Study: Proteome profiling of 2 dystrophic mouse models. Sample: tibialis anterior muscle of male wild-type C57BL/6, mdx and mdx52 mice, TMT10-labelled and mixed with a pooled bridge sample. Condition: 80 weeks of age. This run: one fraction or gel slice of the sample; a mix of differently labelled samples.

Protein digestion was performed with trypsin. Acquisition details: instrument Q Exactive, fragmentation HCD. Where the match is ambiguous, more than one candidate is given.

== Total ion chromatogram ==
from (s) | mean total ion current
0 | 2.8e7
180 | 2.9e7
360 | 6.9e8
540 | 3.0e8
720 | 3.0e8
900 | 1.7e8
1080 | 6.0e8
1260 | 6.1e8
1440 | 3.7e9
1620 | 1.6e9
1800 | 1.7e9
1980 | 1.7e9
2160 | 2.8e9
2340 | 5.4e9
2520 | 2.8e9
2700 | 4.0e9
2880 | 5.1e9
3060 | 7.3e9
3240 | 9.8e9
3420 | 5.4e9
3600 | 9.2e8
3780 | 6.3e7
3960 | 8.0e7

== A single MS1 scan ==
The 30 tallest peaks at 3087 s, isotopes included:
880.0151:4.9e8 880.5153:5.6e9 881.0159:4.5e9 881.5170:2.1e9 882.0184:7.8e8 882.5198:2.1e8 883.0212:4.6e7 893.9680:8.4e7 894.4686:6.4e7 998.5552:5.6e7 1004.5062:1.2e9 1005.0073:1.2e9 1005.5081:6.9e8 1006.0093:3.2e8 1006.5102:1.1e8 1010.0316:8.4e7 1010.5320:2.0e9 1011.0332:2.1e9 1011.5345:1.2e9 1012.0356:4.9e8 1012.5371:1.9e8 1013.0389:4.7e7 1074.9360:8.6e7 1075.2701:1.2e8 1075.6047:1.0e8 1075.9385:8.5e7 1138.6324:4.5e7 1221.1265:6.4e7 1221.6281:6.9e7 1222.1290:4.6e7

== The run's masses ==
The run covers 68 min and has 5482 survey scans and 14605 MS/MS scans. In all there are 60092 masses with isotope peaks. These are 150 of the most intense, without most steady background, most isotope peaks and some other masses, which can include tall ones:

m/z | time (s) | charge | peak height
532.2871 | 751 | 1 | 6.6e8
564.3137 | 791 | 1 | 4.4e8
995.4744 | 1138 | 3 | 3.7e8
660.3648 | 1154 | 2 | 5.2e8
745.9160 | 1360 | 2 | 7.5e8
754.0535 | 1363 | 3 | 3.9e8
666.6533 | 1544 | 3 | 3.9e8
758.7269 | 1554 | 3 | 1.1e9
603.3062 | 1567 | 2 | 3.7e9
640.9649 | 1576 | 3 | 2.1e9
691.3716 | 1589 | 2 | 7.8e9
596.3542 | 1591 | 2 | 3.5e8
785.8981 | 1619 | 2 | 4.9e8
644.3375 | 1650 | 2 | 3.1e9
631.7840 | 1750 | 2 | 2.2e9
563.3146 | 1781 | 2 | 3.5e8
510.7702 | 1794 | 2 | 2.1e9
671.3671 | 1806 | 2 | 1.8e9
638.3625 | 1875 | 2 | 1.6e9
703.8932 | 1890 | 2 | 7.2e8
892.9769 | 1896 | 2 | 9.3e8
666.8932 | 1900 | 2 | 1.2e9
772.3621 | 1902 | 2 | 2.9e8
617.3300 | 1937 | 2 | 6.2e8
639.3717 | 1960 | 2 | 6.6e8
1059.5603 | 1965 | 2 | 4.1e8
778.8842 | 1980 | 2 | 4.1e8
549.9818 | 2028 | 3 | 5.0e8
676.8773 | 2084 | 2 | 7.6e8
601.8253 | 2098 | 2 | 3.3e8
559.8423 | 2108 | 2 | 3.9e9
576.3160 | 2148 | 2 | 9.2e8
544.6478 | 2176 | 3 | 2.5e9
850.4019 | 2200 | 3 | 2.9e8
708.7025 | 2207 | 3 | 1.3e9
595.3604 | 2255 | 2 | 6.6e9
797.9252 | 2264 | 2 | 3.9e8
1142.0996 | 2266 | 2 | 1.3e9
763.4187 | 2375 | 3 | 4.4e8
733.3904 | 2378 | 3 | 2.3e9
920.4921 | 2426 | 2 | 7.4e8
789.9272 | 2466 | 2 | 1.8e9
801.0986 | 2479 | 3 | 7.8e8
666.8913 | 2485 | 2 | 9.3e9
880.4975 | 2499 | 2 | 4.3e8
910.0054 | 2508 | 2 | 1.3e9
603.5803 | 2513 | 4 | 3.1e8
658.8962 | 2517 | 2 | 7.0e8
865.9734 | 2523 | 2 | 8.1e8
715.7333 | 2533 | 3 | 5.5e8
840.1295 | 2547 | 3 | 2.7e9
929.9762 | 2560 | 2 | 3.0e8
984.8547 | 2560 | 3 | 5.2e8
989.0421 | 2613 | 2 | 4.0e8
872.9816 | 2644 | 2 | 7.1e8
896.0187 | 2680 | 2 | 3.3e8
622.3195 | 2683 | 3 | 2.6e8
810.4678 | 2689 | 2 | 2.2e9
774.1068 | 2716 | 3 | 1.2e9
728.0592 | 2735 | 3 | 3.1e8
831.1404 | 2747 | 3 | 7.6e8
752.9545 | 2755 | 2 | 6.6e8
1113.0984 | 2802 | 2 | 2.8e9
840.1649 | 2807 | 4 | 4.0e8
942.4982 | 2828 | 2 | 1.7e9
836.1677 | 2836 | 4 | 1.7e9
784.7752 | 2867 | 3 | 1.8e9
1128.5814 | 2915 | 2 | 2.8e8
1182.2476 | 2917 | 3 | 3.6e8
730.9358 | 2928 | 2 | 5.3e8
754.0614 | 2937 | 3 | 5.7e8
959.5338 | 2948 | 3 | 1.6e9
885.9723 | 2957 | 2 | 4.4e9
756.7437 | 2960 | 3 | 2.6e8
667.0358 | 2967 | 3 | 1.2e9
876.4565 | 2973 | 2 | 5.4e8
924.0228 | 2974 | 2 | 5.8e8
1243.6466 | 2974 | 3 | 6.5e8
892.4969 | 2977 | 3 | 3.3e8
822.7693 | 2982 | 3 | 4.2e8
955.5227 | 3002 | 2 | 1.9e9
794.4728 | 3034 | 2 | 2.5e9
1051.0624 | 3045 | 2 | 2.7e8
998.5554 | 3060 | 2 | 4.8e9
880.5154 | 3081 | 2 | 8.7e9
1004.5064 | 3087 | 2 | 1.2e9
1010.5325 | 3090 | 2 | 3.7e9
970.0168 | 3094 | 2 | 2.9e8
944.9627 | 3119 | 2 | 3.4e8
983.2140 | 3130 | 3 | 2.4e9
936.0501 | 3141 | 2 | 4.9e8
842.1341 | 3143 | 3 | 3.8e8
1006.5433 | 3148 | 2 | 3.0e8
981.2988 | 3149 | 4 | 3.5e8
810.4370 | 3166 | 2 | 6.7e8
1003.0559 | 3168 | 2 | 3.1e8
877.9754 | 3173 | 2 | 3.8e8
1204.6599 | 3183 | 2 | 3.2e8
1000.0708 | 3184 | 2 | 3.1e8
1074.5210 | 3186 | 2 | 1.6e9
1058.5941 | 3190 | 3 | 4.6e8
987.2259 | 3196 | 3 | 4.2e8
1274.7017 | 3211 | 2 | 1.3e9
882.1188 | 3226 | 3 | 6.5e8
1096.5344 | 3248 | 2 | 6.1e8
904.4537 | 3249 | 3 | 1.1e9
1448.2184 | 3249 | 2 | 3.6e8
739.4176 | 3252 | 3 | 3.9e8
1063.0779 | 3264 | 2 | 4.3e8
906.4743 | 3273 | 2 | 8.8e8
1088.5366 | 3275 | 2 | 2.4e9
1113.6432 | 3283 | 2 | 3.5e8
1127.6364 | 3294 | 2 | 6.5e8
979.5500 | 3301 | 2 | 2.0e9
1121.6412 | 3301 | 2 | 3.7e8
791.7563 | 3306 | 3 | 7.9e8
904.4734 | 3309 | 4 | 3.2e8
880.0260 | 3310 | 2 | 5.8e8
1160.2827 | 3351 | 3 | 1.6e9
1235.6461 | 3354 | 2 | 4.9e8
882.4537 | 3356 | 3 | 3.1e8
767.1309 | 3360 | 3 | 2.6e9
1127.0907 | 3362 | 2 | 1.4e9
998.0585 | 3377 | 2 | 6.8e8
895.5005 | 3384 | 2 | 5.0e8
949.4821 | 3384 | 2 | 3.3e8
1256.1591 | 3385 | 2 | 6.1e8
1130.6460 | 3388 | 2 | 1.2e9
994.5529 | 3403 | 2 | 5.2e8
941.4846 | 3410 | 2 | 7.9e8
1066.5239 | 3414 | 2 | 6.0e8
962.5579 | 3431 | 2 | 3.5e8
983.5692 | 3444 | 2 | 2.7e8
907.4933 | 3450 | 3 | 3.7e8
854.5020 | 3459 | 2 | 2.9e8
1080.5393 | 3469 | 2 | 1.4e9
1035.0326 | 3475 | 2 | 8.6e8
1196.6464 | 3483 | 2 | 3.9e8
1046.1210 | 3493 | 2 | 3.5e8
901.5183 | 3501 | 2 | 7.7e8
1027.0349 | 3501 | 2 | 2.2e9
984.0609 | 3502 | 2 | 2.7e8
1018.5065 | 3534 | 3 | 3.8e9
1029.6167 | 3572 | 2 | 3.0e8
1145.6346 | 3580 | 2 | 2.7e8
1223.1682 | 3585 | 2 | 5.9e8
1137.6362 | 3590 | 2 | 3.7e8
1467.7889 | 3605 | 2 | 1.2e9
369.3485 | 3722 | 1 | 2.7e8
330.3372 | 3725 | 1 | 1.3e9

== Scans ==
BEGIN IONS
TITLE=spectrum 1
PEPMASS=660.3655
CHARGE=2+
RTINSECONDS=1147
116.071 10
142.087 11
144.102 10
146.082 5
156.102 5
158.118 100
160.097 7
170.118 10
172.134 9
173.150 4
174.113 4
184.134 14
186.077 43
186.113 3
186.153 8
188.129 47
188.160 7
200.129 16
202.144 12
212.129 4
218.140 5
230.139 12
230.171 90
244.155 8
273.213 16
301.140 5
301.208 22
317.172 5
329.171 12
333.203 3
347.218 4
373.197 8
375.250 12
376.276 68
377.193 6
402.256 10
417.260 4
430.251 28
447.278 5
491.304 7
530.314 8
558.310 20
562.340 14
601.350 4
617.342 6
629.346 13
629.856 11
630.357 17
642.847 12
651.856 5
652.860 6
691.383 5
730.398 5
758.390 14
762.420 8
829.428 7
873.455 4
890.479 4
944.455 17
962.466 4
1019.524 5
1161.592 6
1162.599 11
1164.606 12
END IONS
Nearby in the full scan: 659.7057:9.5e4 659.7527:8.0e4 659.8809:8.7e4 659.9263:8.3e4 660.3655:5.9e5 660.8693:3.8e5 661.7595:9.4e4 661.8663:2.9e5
Candidate sequences:
1) (tmt)-AEQAEADK(tmt)	confident
From: Tropomyosin alpha-1 chain (Tpm1, P58771) (or a close relative)
Peak annotations: cleaved tag = 230.171, a1 = 273.213, b1 = 301.208, y5-17(2+) = 373.197, y1 = 376.276, a2 = 402.256, b2 = 430.251, y2 = 491.304, a3 = 530.314, b3 = 558.310, y3 = 562.340, a4 = 601.350, b4 = 629.346, parent-17(2+) = 651.856, y4 = 691.383, a5 = 730.398, b5 = 758.390, y5 = 762.420, b6 = 829.428, y6-17 = 873.455, y6 = 890.479, b7 = 944.455, y7 = 1019.524

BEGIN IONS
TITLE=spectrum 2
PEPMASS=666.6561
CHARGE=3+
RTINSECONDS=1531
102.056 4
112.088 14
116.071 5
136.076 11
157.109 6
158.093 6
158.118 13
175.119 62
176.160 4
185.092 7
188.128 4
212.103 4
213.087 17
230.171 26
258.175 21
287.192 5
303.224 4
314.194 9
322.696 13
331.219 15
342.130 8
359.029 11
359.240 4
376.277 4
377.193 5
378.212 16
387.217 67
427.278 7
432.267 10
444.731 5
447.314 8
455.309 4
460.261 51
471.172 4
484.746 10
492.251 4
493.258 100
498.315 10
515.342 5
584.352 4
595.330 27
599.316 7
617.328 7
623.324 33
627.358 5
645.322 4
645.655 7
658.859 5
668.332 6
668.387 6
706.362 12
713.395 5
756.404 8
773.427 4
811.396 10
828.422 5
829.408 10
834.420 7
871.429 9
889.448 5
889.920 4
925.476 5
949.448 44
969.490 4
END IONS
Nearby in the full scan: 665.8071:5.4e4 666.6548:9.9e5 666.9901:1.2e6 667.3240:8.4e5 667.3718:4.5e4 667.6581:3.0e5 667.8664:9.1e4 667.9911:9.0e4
Candidate sequences:
1) (tmt)-TEYM(ox)QDPDEEALRR	confident
From: LIM domain-binding protein 3 (Ldb3, Q9JKS4)
Peak annotations: E immonium = 102.056, R-17 immonium = 112.088, Y immonium = 136.076, y1-18 = 157.109, y1-17 = 158.093, y1 = 175.119, int. DP-28 = 185.092, int. DP = 213.087, cleaved tag = 230.171, y4(2+) = 258.175, a1 = 303.224, y2-17 = 314.194, y5(2+) = 322.696, b1 = 331.219, int. PDE = 342.130, y6-18(2+) = 378.212, y6(2+) = 387.217, y3-17 = 427.278, a2 = 432.267, y7(2+) = 444.731, b2 = 460.261, int. PDEE = 471.172, y8-17(2+) = 484.746, y8(2+) = 493.258, y4-17 = 498.315, y4 = 515.342, a3 = 595.330, b3 = 623.324, y5-17 = 627.358, parent-64(3+) = 645.322, parent-64(3+) iso1 = 645.655, b4-64 = 706.362, y6-17 = 756.404, y6 = 773.427, b5-64 = 834.420, y7-17 = 871.429, b6-64 = 949.448

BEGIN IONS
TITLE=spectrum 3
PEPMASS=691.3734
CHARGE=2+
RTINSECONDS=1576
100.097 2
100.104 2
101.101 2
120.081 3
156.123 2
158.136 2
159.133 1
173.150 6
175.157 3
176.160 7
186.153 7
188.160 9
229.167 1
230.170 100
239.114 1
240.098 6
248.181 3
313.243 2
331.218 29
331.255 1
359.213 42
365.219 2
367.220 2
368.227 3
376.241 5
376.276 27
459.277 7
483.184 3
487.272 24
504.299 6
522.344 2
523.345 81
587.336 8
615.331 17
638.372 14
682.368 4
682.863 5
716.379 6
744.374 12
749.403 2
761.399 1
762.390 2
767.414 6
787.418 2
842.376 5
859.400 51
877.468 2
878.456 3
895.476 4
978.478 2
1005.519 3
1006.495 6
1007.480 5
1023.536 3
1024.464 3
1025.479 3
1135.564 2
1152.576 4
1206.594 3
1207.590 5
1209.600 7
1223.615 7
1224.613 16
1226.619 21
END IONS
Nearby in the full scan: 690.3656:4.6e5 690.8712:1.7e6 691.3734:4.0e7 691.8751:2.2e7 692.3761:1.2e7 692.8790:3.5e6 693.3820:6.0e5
Candidate sequences:
1) (tmt)-EQQEDFK(tmt)	confident
From: Myosin light chain 1/3, skeletal muscle isoform (Myl1, P05977)
Peak annotations: F immonium = 120.081, cleaved tag = 230.170, a1 = 331.218, b1 = 359.213, y1 = 376.276, a2 = 459.277, b2 = 487.272, y2 = 523.345, a3 = 587.336, b3 = 615.331, y3 = 638.372, parent-18(2+) = 682.368, parent-17(2+) = 682.863, a4 = 716.379, b4 = 744.374, y4-18 = 749.403, y4 = 767.414, b5-17 = 842.376, b5 = 859.400, y5-18 = 877.468, y5 = 895.476, y6-18 = 1005.519, y6 = 1023.536

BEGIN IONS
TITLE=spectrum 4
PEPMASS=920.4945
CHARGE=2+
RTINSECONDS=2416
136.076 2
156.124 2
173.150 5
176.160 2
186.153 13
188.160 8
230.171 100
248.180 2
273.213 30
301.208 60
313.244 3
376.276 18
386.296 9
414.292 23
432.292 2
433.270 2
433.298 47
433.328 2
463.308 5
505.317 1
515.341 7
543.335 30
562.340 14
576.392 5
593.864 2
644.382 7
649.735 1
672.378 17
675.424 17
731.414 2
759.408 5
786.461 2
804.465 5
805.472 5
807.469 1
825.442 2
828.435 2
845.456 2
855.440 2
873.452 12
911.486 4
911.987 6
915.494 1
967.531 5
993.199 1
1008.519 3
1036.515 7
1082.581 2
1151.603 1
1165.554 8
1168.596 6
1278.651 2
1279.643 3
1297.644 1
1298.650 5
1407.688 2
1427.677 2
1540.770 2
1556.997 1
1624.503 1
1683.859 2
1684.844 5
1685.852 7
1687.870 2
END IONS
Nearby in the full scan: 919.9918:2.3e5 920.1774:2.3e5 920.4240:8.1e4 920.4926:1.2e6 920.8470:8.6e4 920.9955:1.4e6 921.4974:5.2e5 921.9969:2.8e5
Candidate sequences:
1) (tmt)-ALEESNYELEGK(tmt)	confident
From: Keratin, type I cytoskeletal 10 (KRT10, P13645, Homo sapiens) (or a close relative), a common contaminant
Peak annotations: Y immonium = 136.076, cleaved tag = 230.171, a1 = 273.213, b1 = 301.208, y1 = 376.276, a2 = 386.296, b2 = 414.292, y2 = 433.298, a3 = 515.341, b3 = 543.335, y3 = 562.340, a4 = 644.382, b4 = 672.378, y4 = 675.424, a5 = 731.414, b5 = 759.408, y5-18 = 786.461, y5 = 804.465, y5 iso1 = 805.472, a6 = 845.456, b6-18 = 855.440, b6 = 873.452, parent-18(2+) = 911.486, parent-17(2+) = 911.987, y6 = 967.531, a7 = 1008.519, b7 = 1036.515, b8 = 1165.554, y8 = 1168.596, b9 = 1278.651, y9-18 = 1279.643, y9 = 1297.644, b10 = 1407.688

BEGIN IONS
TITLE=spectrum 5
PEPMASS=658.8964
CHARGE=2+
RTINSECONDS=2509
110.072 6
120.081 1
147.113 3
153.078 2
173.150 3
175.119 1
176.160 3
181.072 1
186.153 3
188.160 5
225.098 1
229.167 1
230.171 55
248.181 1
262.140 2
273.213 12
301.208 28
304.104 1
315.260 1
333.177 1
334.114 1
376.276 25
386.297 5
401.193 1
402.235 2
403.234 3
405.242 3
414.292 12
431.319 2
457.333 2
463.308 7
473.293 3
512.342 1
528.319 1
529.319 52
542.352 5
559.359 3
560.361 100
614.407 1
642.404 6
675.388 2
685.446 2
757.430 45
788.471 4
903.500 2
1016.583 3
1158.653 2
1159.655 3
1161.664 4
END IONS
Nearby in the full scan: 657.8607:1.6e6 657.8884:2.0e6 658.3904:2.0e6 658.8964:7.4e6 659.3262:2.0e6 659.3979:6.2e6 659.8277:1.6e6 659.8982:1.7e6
Candidate sequences:
1) (tmt)-ALDLDPSK(tmt)	confident
From: 3-ketoacyl-CoA thiolase, mitochondrial (Acaa2, Q8BWT1)
Peak annotations: cleaved tag = 230.171, a1 = 273.213, b1 = 301.208, y1 = 376.276, a2 = 386.297, b2 = 414.292, y2 = 463.308, b3 = 529.319, y3-18 = 542.352, y3 = 560.361, a4 = 614.407, b4 = 642.404, y4 = 675.388, b5 = 757.430, y5 = 788.471, y6 = 903.500, y7 = 1016.583

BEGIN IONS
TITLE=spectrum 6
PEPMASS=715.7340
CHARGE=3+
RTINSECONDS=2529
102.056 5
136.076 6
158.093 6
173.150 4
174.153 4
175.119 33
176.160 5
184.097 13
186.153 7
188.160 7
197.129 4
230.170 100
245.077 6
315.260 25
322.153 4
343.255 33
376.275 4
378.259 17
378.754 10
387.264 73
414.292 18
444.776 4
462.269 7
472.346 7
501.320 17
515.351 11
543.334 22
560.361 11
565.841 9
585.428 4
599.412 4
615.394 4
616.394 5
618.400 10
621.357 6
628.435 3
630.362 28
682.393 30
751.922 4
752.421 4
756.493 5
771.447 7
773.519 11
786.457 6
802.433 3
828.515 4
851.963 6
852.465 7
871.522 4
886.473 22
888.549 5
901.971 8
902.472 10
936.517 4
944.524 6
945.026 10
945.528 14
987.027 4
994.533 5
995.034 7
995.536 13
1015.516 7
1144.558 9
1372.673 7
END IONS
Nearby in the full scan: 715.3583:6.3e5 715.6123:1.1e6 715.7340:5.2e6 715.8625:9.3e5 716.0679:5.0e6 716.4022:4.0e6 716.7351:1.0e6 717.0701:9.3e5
Candidate sequences:
1) (tmt)-IAEK(succ)DEEIDQLK(tmt)R	probable
From: Myosin-1 (Myh1, Q5SX40) (or a close relative)
Peak annotations: E immonium = 102.056, y1-17 = 158.093, y1 = 175.119, cleaved tag = 230.170, int. DE = 245.077, a1 = 315.260, b1 = 343.255, y4-17(2+) = 378.754, y4(2+) = 387.264, b2 = 414.292, y5(2+) = 444.776, y6(2+) = 501.320, y2-17 = 515.351, b3 = 543.334, y7(2+) = 565.841, int. QLK(tmt) = 599.412, y8-18(2+) = 621.357, y3-17 = 628.435, y8(2+) = 630.362, y4-17 = 756.493, b4 = 771.447, y4 = 773.519, y5-17 = 871.522, b5 = 886.473, y5 = 888.549, y12(2+) = 901.971, y12(2+) iso1 = 902.472, b6 = 1015.516, b7 = 1144.558, b9 = 1372.673

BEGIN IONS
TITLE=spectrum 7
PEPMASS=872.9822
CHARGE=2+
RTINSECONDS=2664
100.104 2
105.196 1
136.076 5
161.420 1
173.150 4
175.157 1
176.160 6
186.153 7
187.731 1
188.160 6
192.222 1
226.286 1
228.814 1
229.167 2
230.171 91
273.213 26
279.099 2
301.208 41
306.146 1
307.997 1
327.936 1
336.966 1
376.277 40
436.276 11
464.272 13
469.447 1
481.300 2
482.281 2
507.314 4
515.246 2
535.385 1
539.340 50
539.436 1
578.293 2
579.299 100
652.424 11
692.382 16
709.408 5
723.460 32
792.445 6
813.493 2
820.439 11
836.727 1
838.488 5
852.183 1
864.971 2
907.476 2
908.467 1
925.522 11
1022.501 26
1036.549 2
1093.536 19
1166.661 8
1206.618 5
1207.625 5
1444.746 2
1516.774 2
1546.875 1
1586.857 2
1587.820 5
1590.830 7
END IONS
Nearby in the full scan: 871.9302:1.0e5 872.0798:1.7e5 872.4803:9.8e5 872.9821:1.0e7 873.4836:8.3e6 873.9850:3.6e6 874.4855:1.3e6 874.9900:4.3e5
Candidate sequences:
1) (tmt)-AYDLQSDAIYK(tmt)	confident
From: Nebulin (Neb, A0A571BF58)
Peak annotations: Y immonium = 136.076, cleaved tag = 230.171, a1 = 273.213, int. YD = 279.099, b1 = 301.208, y1 = 376.277, a2 = 436.276, b2 = 464.272, y2 = 539.340, b3 = 579.299, y3 = 652.424, b4 = 692.382, y4 = 723.460, a5 = 792.445, b5 = 820.439, y5 = 838.488, b6 = 907.476, y6 = 925.522, b7 = 1022.501, y7-17 = 1036.549, b8 = 1093.536, y8 = 1166.661, b9 = 1206.618, b9 iso1 = 1207.625, y10 = 1444.746

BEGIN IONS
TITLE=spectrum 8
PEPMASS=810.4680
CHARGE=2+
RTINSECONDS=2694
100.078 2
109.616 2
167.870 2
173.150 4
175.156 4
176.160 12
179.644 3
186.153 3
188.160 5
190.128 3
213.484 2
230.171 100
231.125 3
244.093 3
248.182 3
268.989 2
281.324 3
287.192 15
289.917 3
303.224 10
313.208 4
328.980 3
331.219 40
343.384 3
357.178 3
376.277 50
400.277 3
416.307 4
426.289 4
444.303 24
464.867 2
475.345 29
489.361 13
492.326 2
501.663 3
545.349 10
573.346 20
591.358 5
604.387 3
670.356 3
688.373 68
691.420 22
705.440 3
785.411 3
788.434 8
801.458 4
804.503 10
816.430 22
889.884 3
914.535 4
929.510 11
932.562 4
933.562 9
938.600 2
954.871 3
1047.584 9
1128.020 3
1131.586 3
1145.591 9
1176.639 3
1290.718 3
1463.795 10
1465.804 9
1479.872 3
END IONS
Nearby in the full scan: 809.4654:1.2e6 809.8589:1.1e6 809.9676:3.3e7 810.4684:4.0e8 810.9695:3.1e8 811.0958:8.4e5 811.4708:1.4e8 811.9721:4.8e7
Candidate sequences:
1) (tmt)-TLEDQLSEVK(tmt)	confident
From: Myosin-4 (Myh4, Q5SX39)
Peak annotations: cleaved tag = 230.171, int. DQ = 244.093, a1 = 303.224, b1 = 331.219, int. DQL = 357.178, y1 = 376.277, a2 = 416.307, b2-18 = 426.289, b2 = 444.303, y2 = 475.345, a3 = 545.349, b3 = 573.346, y3 = 604.387, b4-18 = 670.356, b4 = 688.373, y4 = 691.420, a5 = 788.434, parent-18(2+) = 801.458, y5 = 804.503, b5 = 816.430, b6 = 929.510, y6 = 932.562, y7 = 1047.584, b8 = 1145.591, y8 = 1176.639

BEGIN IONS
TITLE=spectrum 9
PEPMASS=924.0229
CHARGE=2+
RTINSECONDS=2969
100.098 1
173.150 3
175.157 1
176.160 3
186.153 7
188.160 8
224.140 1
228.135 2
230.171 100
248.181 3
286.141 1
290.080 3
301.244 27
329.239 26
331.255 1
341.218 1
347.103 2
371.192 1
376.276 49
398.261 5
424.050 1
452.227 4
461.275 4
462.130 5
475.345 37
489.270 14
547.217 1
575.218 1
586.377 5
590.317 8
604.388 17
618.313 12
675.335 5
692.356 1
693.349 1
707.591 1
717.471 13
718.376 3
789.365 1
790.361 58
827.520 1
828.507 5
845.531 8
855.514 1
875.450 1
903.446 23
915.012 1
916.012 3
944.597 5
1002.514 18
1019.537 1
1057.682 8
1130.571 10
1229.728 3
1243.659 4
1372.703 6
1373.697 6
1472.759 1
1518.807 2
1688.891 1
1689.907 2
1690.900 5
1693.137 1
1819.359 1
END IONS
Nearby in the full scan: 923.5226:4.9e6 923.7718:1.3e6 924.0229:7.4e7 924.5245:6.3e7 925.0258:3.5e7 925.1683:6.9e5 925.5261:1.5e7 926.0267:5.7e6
Candidate sequences:
1) (tmt)-VC(cam)EGDIVQLEVK(tmt)	confident
From: Titin (Ttn, A2ASS6)
Peak annotations: int. VQ = 228.135, cleaved tag = 230.171, int. GDI = 286.141, int. C(cam)E = 290.080, a1 = 301.244, b1 = 329.239, int. IVQ = 341.218, int. C(cam)EG = 347.103, int. QLE = 371.192, y1 = 376.276, a2 = 461.275, int. C(cam)EGD = 462.130, y2 = 475.345, b2 = 489.270, y3-18 = 586.377, a3 = 590.317, y3 = 604.388, b3 = 618.313, b4 = 675.335, y4 = 717.471, b5 = 790.361, y5-18 = 827.520, y5-17 = 828.507, y5 = 845.531, a6 = 875.450, b6 = 903.446, parent-18(2+) = 915.012, y6 = 944.597, b7 = 1002.514, y7 = 1057.682, b8 = 1130.571, y9 = 1229.728, b9 = 1243.659, b10 = 1372.703, b10 iso1 = 1373.697, y11 = 1518.807

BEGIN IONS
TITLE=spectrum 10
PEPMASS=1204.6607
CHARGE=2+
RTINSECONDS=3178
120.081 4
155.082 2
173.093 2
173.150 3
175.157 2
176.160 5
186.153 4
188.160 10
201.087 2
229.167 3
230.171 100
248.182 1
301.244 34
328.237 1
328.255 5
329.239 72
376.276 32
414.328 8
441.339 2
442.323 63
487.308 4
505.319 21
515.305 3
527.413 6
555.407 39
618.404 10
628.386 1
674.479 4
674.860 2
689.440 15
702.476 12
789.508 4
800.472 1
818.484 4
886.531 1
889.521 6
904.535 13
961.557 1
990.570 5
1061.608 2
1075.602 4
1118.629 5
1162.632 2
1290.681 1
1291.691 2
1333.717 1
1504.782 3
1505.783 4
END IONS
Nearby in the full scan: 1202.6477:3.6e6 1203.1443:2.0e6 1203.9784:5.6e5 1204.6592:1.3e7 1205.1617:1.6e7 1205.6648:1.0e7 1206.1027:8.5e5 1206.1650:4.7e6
Candidate sequences:
1) (tmt)-VLLFSDGNSQGATAEAIEK(tmt)	confident
From: Collagen alpha-1(VI) chain (Col6a1, Q04857)
Peak annotations: F immonium = 120.081, int. AT-18 = 155.082, int. AT = 173.093, int. AE = 201.087, cleaved tag = 230.171, a1 = 301.244, b1 = 329.239, y1 = 376.276, a2 = 414.328, b2 = 442.323, y2-18 = 487.308, y2 = 505.319, a3 = 527.413, b3 = 555.407, y3 = 618.404, a4 = 674.479, y4 = 689.440, b4 = 702.476, b5 = 789.508, y5-18 = 800.472, y5 = 818.484, b6-18 = 886.531, y6 = 889.521, b6 = 904.535, b7 = 961.557, y7 = 990.570, y8 = 1061.608, b8 = 1075.602, y9 = 1118.629, b9 = 1162.632, b10 = 1290.681, b10 iso1 = 1291.691, y11 = 1333.717, y13 = 1504.782, y13 iso1 = 1505.783

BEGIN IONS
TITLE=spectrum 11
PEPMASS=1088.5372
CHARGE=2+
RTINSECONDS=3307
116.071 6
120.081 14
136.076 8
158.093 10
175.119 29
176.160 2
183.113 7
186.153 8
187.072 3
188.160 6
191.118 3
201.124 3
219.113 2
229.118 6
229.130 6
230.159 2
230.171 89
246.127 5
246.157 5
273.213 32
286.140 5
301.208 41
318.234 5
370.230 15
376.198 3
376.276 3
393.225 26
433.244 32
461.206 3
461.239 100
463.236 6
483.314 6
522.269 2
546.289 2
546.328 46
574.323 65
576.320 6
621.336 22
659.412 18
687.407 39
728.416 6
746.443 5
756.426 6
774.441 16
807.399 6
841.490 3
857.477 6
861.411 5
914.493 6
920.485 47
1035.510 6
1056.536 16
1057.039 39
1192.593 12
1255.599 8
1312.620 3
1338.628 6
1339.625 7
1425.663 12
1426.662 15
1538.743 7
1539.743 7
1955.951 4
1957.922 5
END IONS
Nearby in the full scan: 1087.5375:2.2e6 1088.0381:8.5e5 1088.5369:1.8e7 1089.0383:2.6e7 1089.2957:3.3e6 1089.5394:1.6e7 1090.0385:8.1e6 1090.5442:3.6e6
Candidate sequences:
1) (tmt)-AC(cam)LISM(ox)GYDLGEVEFAR	confident
From: Alpha-actinin-3 (Actn3, O88990)
Peak annotations: F immonium = 120.081, Y immonium = 136.076, y1-17 = 158.093, y1 = 175.119, int. IS-18 = 183.113, int. GE = 187.072, int. FA-28 = 191.118, int. IS = 201.124, int. FA = 219.113, int. DL = 229.118, y2-17 = 229.130, cleaved tag = 230.171, y2 = 246.157, a1 = 273.213, int. DLG = 286.140, b1 = 301.208, y3-17 = 376.198, y3 = 393.225, a2 = 433.244, b2 = 461.239, y4 = 522.269, a3 = 546.328, b3 = 574.323, y5 = 621.336, a4 = 659.412, b4 = 687.407, a5 = 746.443, b5-18 = 756.426, b5 = 774.441, y7 = 807.399, b6-64 = 857.477, b7-64 = 914.493, y8 = 920.485, y9 = 1035.510, parent-64(2+) = 1056.536, parent-64(2+) iso1 = 1057.039, b9-64 = 1192.593, y11 = 1255.599, y12-64 = 1338.628, y12-64 iso1 = 1339.625, y13-64 = 1425.663, y13-64 iso1 = 1426.662, y14-64 = 1538.743, y14-64 iso1 = 1539.743

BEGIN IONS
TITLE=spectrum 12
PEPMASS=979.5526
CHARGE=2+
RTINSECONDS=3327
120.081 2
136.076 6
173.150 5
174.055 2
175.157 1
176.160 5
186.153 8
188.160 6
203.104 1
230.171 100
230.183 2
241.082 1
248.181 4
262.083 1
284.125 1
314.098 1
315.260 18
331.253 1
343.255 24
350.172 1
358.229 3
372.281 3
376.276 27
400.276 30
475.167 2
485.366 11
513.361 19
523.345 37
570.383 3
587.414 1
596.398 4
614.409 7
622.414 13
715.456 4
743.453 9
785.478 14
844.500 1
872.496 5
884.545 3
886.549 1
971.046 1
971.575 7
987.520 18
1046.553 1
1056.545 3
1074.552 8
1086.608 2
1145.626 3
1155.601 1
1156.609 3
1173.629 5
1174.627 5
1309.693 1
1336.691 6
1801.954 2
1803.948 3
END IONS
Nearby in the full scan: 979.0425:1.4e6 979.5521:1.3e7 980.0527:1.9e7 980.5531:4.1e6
Candidate sequences:
1) (tmt)-LGLTEEDSVYVFK(tmt)	confident
From: Calsequestrin-1 (Casq1, O09165)
Peak annotations: F immonium = 120.081, Y immonium = 136.076, cleaved tag = 230.171, a1 = 315.260, b1 = 343.255, int. SVY = 350.172, a2 = 372.281, y1 = 376.276, b2 = 400.276, int. TEED = 475.167, a3 = 485.366, b3 = 513.361, y2 = 523.345, b4-18 = 596.398, b4 = 614.409, y3 = 622.414, a5 = 715.456, b5 = 743.453, y4 = 785.478, a6 = 844.500, b6 = 872.496, y5 = 884.545, parent-17(2+) = 971.046, y6 = 971.575, b7 = 987.520, a8 = 1046.553, b8-18 = 1056.545, b8 = 1074.552, y7 = 1086.608, a9 = 1145.626, b9 = 1173.629, b9 iso1 = 1174.627, b10 = 1336.691

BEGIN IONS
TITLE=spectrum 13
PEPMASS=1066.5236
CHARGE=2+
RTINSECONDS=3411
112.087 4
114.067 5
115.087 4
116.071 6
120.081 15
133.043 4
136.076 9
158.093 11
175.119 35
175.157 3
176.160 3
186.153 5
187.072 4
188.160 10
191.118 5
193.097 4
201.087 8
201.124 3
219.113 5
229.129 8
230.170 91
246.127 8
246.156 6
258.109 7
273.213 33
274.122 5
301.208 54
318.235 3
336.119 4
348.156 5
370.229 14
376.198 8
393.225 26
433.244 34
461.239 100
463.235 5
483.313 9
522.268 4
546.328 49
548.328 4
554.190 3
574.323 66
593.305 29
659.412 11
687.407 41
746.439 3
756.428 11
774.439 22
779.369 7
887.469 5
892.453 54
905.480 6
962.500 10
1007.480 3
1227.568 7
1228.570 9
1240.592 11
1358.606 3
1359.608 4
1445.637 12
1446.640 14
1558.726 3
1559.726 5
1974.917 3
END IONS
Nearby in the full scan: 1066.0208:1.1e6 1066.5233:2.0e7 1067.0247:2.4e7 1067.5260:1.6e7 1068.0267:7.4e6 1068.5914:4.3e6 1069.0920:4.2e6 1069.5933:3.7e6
Candidate sequences:
1) (tmt)-AC(cam)LISMGYDLGEAEFAR	confident
From: Alpha-actinin-2 (Actn2, Q9JI91)
Peak annotations: R-17 immonium = 112.087, F immonium = 120.081, C(cam) immonium = 133.043, Y immonium = 136.076, y1-17 = 158.093, y1 = 175.119, int. GE = 187.072, int. FA-28 = 191.118, int. EA = 201.087, int. IS = 201.124, int. FA = 219.113, y2-17 = 229.129, cleaved tag = 230.170, int. C(cam)L-28 = 246.127, y2 = 246.156, int. GEA = 258.109, a1 = 273.213, int. C(cam)L = 274.122, b1 = 301.208, int. GYD = 336.119, int. AEF = 348.156, y3-17 = 376.198, y3 = 393.225, a2 = 433.244, b2 = 461.239, y4 = 522.268, a3 = 546.328, b3 = 574.323, y5 = 593.305, a4 = 659.412, b4 = 687.407, a5 = 746.439, b5-18 = 756.428, b5 = 774.439, y7 = 779.369, b6-18 = 887.469, y8 = 892.453, b6 = 905.480, b7 = 962.500, y9 = 1007.480, y11 = 1227.568, y11 iso1 = 1228.570, b9 = 1240.592, y12 = 1358.606, y12 iso1 = 1359.608, y13 = 1445.637, y13 iso1 = 1446.640, y14 = 1558.726, y14 iso1 = 1559.726

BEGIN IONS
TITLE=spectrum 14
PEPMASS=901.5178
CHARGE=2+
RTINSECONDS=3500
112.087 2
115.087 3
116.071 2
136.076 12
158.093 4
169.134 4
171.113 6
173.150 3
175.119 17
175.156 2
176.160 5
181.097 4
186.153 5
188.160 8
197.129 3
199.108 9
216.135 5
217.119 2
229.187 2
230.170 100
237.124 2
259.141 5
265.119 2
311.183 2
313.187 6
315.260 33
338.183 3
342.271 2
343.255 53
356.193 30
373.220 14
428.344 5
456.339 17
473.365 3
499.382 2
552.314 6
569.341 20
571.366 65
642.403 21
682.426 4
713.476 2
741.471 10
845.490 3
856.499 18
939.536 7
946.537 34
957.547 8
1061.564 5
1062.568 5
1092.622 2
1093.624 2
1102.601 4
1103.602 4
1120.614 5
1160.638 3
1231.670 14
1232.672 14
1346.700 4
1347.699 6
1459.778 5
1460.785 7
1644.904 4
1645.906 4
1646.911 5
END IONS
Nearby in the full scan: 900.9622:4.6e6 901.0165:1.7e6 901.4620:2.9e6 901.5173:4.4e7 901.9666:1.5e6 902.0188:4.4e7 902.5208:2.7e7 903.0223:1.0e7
Candidate sequences:
1) (tmt)-LLDAVDTYIPVPTR	confident
From: Elongation factor Tu, mitochondrial (Tufm, Q8BFR5)
Peak annotations: R-17 immonium = 112.087, Y immonium = 136.076, y1-17 = 158.093, int. PV-28 = 169.134, int. AV = 171.113, y1 = 175.119, int. PT-18 = 181.097, int. PV = 197.129, int. PT = 199.108, cleaved tag = 230.170, int. TY-28 = 237.124, y2-17 = 259.141, int. TY = 265.119, a1 = 315.260, b1 = 343.255, y3-17 = 356.193, y3 = 373.220, a2 = 428.344, b2 = 456.339, y5-17 = 552.314, y5 = 569.341, b3 = 571.366, b4 = 642.403, y6 = 682.426, a5 = 713.476, b5 = 741.471, y7 = 845.490, b6 = 856.499, b7-18 = 939.536, y8 = 946.537, b7 = 957.547, y9 = 1061.564, y9 iso1 = 1062.568, a8 = 1092.622, a8 iso1 = 1093.624, b8-18 = 1102.601, b8-18 iso1 = 1103.602, b8 = 1120.614, y10 = 1160.638, y11 = 1231.670, y11 iso1 = 1232.672, y12 = 1346.700, y12 iso1 = 1347.699, y13 = 1459.778, y13 iso1 = 1460.785

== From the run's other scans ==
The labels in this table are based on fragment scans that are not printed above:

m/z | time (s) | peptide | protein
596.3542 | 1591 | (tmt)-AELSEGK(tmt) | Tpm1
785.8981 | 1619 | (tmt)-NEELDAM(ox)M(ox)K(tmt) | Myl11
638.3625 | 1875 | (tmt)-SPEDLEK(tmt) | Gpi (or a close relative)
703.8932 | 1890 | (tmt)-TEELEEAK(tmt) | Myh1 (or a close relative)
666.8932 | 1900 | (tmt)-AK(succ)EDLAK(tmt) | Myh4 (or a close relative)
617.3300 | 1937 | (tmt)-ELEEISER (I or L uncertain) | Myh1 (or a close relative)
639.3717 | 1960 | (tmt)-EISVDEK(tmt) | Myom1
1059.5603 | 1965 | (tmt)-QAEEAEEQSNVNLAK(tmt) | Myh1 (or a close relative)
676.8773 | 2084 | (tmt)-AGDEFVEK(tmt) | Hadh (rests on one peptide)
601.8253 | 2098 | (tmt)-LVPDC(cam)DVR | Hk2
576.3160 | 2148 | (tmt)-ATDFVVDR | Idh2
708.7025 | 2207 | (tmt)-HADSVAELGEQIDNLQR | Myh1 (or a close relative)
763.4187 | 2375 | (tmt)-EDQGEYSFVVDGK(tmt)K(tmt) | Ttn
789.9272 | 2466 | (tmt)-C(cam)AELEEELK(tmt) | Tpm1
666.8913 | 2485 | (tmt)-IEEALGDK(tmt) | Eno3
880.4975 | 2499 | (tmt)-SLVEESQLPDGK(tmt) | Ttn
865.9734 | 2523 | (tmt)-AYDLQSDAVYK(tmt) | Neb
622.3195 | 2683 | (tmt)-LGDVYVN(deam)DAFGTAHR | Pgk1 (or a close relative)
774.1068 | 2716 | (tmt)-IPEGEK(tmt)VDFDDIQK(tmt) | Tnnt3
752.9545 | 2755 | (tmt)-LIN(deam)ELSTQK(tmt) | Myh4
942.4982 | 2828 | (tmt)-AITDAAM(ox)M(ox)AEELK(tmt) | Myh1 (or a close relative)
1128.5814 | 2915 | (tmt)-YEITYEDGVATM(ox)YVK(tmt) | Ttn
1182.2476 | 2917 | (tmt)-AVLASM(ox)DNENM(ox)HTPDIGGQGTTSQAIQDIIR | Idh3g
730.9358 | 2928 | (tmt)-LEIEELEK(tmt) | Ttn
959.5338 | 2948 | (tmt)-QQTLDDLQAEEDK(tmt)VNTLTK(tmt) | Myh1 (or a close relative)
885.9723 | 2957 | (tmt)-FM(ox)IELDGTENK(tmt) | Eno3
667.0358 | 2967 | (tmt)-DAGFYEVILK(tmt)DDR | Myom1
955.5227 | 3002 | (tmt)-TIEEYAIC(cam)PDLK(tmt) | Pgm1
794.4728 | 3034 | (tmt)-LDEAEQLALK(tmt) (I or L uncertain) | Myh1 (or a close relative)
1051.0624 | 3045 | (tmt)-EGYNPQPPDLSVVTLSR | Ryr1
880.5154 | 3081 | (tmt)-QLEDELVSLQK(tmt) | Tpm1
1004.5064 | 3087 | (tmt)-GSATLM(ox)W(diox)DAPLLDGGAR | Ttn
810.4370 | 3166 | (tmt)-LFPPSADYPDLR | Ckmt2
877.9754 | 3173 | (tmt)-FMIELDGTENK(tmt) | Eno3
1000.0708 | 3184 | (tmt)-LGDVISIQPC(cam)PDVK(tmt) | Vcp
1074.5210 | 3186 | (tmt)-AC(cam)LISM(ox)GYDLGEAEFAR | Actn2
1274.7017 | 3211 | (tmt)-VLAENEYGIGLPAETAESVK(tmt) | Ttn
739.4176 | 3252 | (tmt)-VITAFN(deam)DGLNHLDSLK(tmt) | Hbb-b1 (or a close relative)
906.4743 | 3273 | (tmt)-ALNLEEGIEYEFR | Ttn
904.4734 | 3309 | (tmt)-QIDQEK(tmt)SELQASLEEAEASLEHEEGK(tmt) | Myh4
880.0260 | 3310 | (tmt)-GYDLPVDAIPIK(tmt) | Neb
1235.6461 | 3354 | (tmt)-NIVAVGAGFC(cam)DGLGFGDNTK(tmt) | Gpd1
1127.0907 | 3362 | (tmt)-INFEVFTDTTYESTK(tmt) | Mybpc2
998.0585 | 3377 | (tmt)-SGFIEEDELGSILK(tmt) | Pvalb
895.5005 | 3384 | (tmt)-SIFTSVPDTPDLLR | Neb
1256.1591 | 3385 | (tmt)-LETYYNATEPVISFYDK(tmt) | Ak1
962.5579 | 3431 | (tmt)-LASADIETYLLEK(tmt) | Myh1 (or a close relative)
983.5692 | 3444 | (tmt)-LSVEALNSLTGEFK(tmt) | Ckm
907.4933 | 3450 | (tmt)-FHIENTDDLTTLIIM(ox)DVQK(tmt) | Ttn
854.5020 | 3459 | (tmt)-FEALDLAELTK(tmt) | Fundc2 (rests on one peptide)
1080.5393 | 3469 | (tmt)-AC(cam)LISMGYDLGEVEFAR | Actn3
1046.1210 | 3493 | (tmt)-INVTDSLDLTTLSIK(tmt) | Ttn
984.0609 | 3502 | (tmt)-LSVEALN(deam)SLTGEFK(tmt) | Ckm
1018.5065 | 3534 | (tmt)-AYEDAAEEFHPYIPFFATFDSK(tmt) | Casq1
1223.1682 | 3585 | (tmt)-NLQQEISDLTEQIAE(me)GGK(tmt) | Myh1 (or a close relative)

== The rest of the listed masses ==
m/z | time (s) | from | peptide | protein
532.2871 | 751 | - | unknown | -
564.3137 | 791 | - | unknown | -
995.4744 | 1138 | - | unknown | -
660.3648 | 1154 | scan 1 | (tmt)-AEQAEADK(tmt) | Tpm1 (or a close relative)
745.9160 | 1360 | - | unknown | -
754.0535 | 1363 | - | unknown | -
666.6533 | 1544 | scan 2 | (tmt)-TEYM(ox)QDPDEEALRR | Ldb3
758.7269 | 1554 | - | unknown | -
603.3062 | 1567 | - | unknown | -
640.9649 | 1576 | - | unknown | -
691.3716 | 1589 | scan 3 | (tmt)-EQQEDFK(tmt) | Myl1
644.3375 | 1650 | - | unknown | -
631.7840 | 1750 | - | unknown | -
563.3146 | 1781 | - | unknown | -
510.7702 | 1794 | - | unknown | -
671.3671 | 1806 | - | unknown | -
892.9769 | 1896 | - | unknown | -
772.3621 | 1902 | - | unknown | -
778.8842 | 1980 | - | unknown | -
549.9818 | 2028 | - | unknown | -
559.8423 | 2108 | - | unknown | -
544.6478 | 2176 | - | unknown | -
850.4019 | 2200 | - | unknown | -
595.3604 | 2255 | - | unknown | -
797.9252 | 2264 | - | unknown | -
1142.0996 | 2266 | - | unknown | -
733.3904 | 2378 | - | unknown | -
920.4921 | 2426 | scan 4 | (tmt)-ALEESNYELEGK(tmt) | KRT10 of Homo sapiens (or a close relative), a contaminant
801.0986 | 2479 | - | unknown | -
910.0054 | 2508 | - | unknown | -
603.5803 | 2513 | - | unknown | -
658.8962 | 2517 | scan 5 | (tmt)-ALDLDPSK(tmt) | Acaa2
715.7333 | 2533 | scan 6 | (tmt)-IAEK(succ)DEEIDQLK(tmt)R | Myh1 (or a close relative)
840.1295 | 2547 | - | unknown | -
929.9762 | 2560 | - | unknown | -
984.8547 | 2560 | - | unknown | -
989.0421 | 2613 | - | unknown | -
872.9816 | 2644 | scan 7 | (tmt)-AYDLQSDAIYK(tmt) | Neb
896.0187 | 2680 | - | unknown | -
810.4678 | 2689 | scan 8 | (tmt)-TLEDQLSEVK(tmt) | Myh4
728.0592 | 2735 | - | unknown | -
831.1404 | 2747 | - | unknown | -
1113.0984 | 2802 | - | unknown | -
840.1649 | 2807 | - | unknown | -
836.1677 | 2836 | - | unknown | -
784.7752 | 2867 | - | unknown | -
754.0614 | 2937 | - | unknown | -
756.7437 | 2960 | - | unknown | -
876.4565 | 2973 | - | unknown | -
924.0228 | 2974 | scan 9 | (tmt)-VC(cam)EGDIVQLEVK(tmt) | Ttn
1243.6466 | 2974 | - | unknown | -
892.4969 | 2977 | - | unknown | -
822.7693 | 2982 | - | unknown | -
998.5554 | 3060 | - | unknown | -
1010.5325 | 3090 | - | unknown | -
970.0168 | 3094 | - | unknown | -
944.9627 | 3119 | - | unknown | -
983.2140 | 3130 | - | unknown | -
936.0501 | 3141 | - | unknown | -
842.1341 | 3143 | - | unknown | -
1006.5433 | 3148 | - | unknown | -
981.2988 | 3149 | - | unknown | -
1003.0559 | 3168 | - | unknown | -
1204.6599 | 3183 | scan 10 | (tmt)-VLLFSDGNSQGATAEAIEK(tmt) | Col6a1
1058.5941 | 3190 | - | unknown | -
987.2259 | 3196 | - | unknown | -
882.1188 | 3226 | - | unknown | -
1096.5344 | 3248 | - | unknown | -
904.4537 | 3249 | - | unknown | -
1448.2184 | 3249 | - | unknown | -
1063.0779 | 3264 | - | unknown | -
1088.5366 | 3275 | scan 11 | (tmt)-AC(cam)LISM(ox)GYDLGEVEFAR | Actn3
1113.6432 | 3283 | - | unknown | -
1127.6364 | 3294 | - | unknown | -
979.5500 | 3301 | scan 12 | (tmt)-LGLTEEDSVYVFK(tmt) | Casq1
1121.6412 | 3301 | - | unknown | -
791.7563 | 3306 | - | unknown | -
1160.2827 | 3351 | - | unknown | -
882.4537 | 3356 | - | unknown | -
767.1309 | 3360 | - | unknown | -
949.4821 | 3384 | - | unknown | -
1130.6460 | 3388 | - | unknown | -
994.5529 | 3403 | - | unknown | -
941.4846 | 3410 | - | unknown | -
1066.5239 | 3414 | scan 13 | (tmt)-AC(cam)LISMGYDLGEAEFAR | Actn2
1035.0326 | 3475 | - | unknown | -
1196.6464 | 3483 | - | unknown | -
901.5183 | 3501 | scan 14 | (tmt)-LLDAVDTYIPVPTR | Tufm
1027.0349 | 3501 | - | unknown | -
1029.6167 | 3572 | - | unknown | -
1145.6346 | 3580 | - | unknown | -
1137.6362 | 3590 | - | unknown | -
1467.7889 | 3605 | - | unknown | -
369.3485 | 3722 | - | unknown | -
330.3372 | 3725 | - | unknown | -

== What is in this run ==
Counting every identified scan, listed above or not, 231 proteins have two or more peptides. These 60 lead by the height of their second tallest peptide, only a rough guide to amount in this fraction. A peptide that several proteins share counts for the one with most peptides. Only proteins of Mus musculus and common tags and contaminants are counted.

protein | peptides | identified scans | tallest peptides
Beta-enolase (Eno3, P21550) | 11 | 28 | 9.3e9 4.4e9 1.6e7
Calsequestrin-1 (Casq1, O09165) | 11 | 15 | 3.8e9 2.0e9 6.1e6
Tropomyosin alpha-1 chain (Tpm1, P58771) | 20 | 39 | 8.7e9 1.8e9 5.2e8
Myosin-1 (Myh1, Q5SX40) | 77 | 150 | 2.5e9 1.7e9 1.6e9
Titin (Ttn, A2ASS6) | 187 | 235 | 1.3e9 1.2e9 8.8e8
Myosin-4 (Myh4, Q5SX39) | 35 | 65 | 2.2e9 1.2e9 6.6e8
Nebulin (Neb, A0A571BF58) | 70 | 87 | 8.1e8 7.1e8 5.8e8
Myomesin-1 (Myom1, Q62234) | 13 | 17 | 1.2e9 6.6e8 8.4e6
Alpha-actinin-3 (Actn3, O88990) | 19 | 42 | 2.4e9 3.2e8 3.5e7
Actin, alpha skeletal muscle (Acta1, P68134) | 15 | 31 | 1.7e9 2.8e8 1.7e8
Creatine kinase M-type (Ckm, P07310) | 12 | 26 | 6.7e9 2.7e8 8.8e7
Myosin regulatory light chain 11 (Myl11, P97457) | 13 | 23 | 4.9e8 2.5e8 1.5e8
Pyruvate kinase PKM (Pkm, P52480) | 9 | 12 | 3.3e8 2.4e8 1.4e8
Troponin T, fast skeletal muscle (Tnnt3, Q9QZ47) | 8 | 16 | 1.2e9 2.3e8 2.3e8
Ryanodine receptor 1 (Ryr1, E9PZQ0) | 21 | 29 | 2.7e8 1.6e8 1.1e8
Myozenin-3 (Myoz3, Q8R4E4) | 2 | 3 | 5.0e8 1.5e8
Parvalbumin alpha (Pvalb, P32848) | 4 | 7 | 6.8e8 1.3e8 4.9e7
Glycogen phosphorylase, muscle form (Pygm, Q9WUB3) | 16 | 16 | 1.5e8 1.2e8 7.1e7
Tropomyosin beta chain (Tpm2, P58774) | 12 | 19 | 2.1e8 1.0e8 3.3e7
ATP synthase F(1) complex subunit alpha, mitochondrial (Atp5f1a, Q03265) | 8 | 9 | 1.8e8 1.0e8 9.7e7
Hemoglobin subunit beta-1 (Hbb-b1, P02088) | 3 | 5 | 3.9e8 9.0e7 3.3e7
Sarcoplasmic/endoplasmic reticulum calcium ATPase 1 (Atp2a1, Q8R429) | 15 | 22 | 1.0e8 8.2e7 7.2e7
Myosin-binding protein C, fast-type (Mybpc2, Q5XKE0) | 13 | 16 | 1.4e9 8.2e7 7.7e7
Glycogen debranching enzyme (Agl, F8VPN4) | 5 | 9 | 2.0e8 6.9e7 7.4e6
Myomesin 2 (Myom2, Q14BI5) | 12 | 23 | 1.9e8 6.6e7 3.7e7
Heat shock cognate 71 kDa protein (Hspa8, P63017) (or a close relative) | 2 | 6 | 1.1e8 6.1e7
Myosin-9 (Myh9, Q8VDD5) | 5 | 8 | 1.3e8 6.0e7 3.3e7
26S proteasome non-ATPase regulatory subunit 2 (Psmd2, Q8VDM4) | 2 | 3 | 6.8e7 5.3e7
Myosin-binding protein C, slow-type (Mybpc1, Q6P6L5) | 18 | 24 | 1.2e8 4.8e7 4.4e7
AHNAK nucleoprotein (Ahnak, E9Q616) | 10 | 13 | 6.7e7 4.7e7 4.0e7
Cystatin-B (Cstb, Q62426) | 2 | 2 | 6.6e7 4.7e7
Adenylate kinase isoenzyme 1 (Ak1, Q9R0Y5) | 6 | 10 | 6.1e8 4.4e7 1.7e7
Myosin light chain 1/3, skeletal muscle isoform (Myl1, P05977) | 6 | 15 | 7.8e9 4.1e7 1.8e7
Sarcalumenin (Srl, Q7TQ48) | 5 | 7 | 6.5e7 4.1e7 3.9e7
Annexin A6 (Anxa6, P14824) | 5 | 6 | 6.8e7 3.8e7 6.9e6
Glucose-6-phosphate isomerase (Gpi, P06745) | 3 | 5 | 1.6e9 3.8e7 1.9e6
Carbonic anhydrase 3 (Ca3, P16015) | 3 | 3 | 1.7e8 3.7e7 8.3e6
Kelch-like protein 41 (Klhl41, A2AUC9) | 3 | 3 | 3.7e7 3.7e7 1.4e7
Phosphoglycerate kinase 1 (Pgk1, P09411) | 3 | 5 | 2.6e8 3.5e7 5.6e6
Glyceraldehyde-3-phosphate dehydrogenase (Gapdh, P16858) | 5 | 20 | 2.2e8 3.1e7 1.8e6
Albumin (Alb, P07724) | 11 | 14 | 6.8e7 3.0e7 1.2e7
Triosephosphate isomerase (Tpi1, P17751) | 3 | 4 | 4.4e7 3.0e7 1.3e6
Mitochondrial proton/calcium exchanger protein (Letm1, Q9Z2I0) | 2 | 2 | 4.2e7 3.0e7
Leucine-rich PPR motif-containing protein, mitochondrial (Lrpprc, Q6PB66) | 2 | 2 | 8.6e7 2.8e7
Fructose-bisphosphate aldolase A (Aldoa, P05064) | 8 | 8 | 9.6e7 2.5e7 1.1e7
Electrogenic aspartate/glutamate antiporter SLC25A12, mitochondrial (Slc25a12, Q8BH59) | 3 | 3 | 2.6e7 2.5e7 2.8e6
Large ribosomal subunit protein uL11 (Rpl12, P35979) | 2 | 2 | 6.5e7 2.5e7
Protein Hook homolog 3 (Hook3, Q8BUK6) | 2 | 2 | 2.4e7 2.3e7
LIM domain-binding protein 3 (Ldb3, Q9JKS4) | 6 | 12 | 3.9e8 1.7e7 9.3e6
ATP synthase F(1) complex catalytic subunit beta, mitochondrial (Atp5f1b, P56480) | 9 | 9 | 2.4e7 1.7e7 4.3e6
NADH dehydrogenase [ubiquinone] flavoprotein 1, mitochondrial (Ndufv1, Q91YT0) | 4 | 5 | 3.3e7 1.7e7 4.9e6
Phosphatidylethanolamine-binding protein 1 (Pebp1, P70296) | 4 | 4 | 7.3e7 1.7e7 1.6e7
Glycerol-3-phosphate phosphatase (Pgp, Q8CHP8) | 2 | 2 | 2.9e7 1.7e7
Alpha-actinin-2 (Actn2, Q9JI91) | 11 | 23 | 1.6e9 1.6e7 1.3e7
Elongation factor Tu, mitochondrial (Tufm, Q8BFR5) | 3 | 4 | 7.7e8 1.6e7 9.1e6
UTP--glucose-1-phosphate uridylyltransferase (Ugp2, Q91ZJ5) | 2 | 4 | 6.3e7 1.6e7
Microtubule-associated protein 4 (Map4, P27546) | 2 | 2 | 1.7e7 1.6e7
Leucine--tRNA ligase, cytoplasmic (Lars1, Q8BMJ2) | 4 | 4 | 2.1e7 1.5e7 1.4e7
Desmin (Des, P31001) | 8 | 10 | 1.6e7 1.4e7 7.7e6
Obscurin (Obscn, A2AAJ9) | 5 | 5 | 1.8e7 1.4e7 2.7e6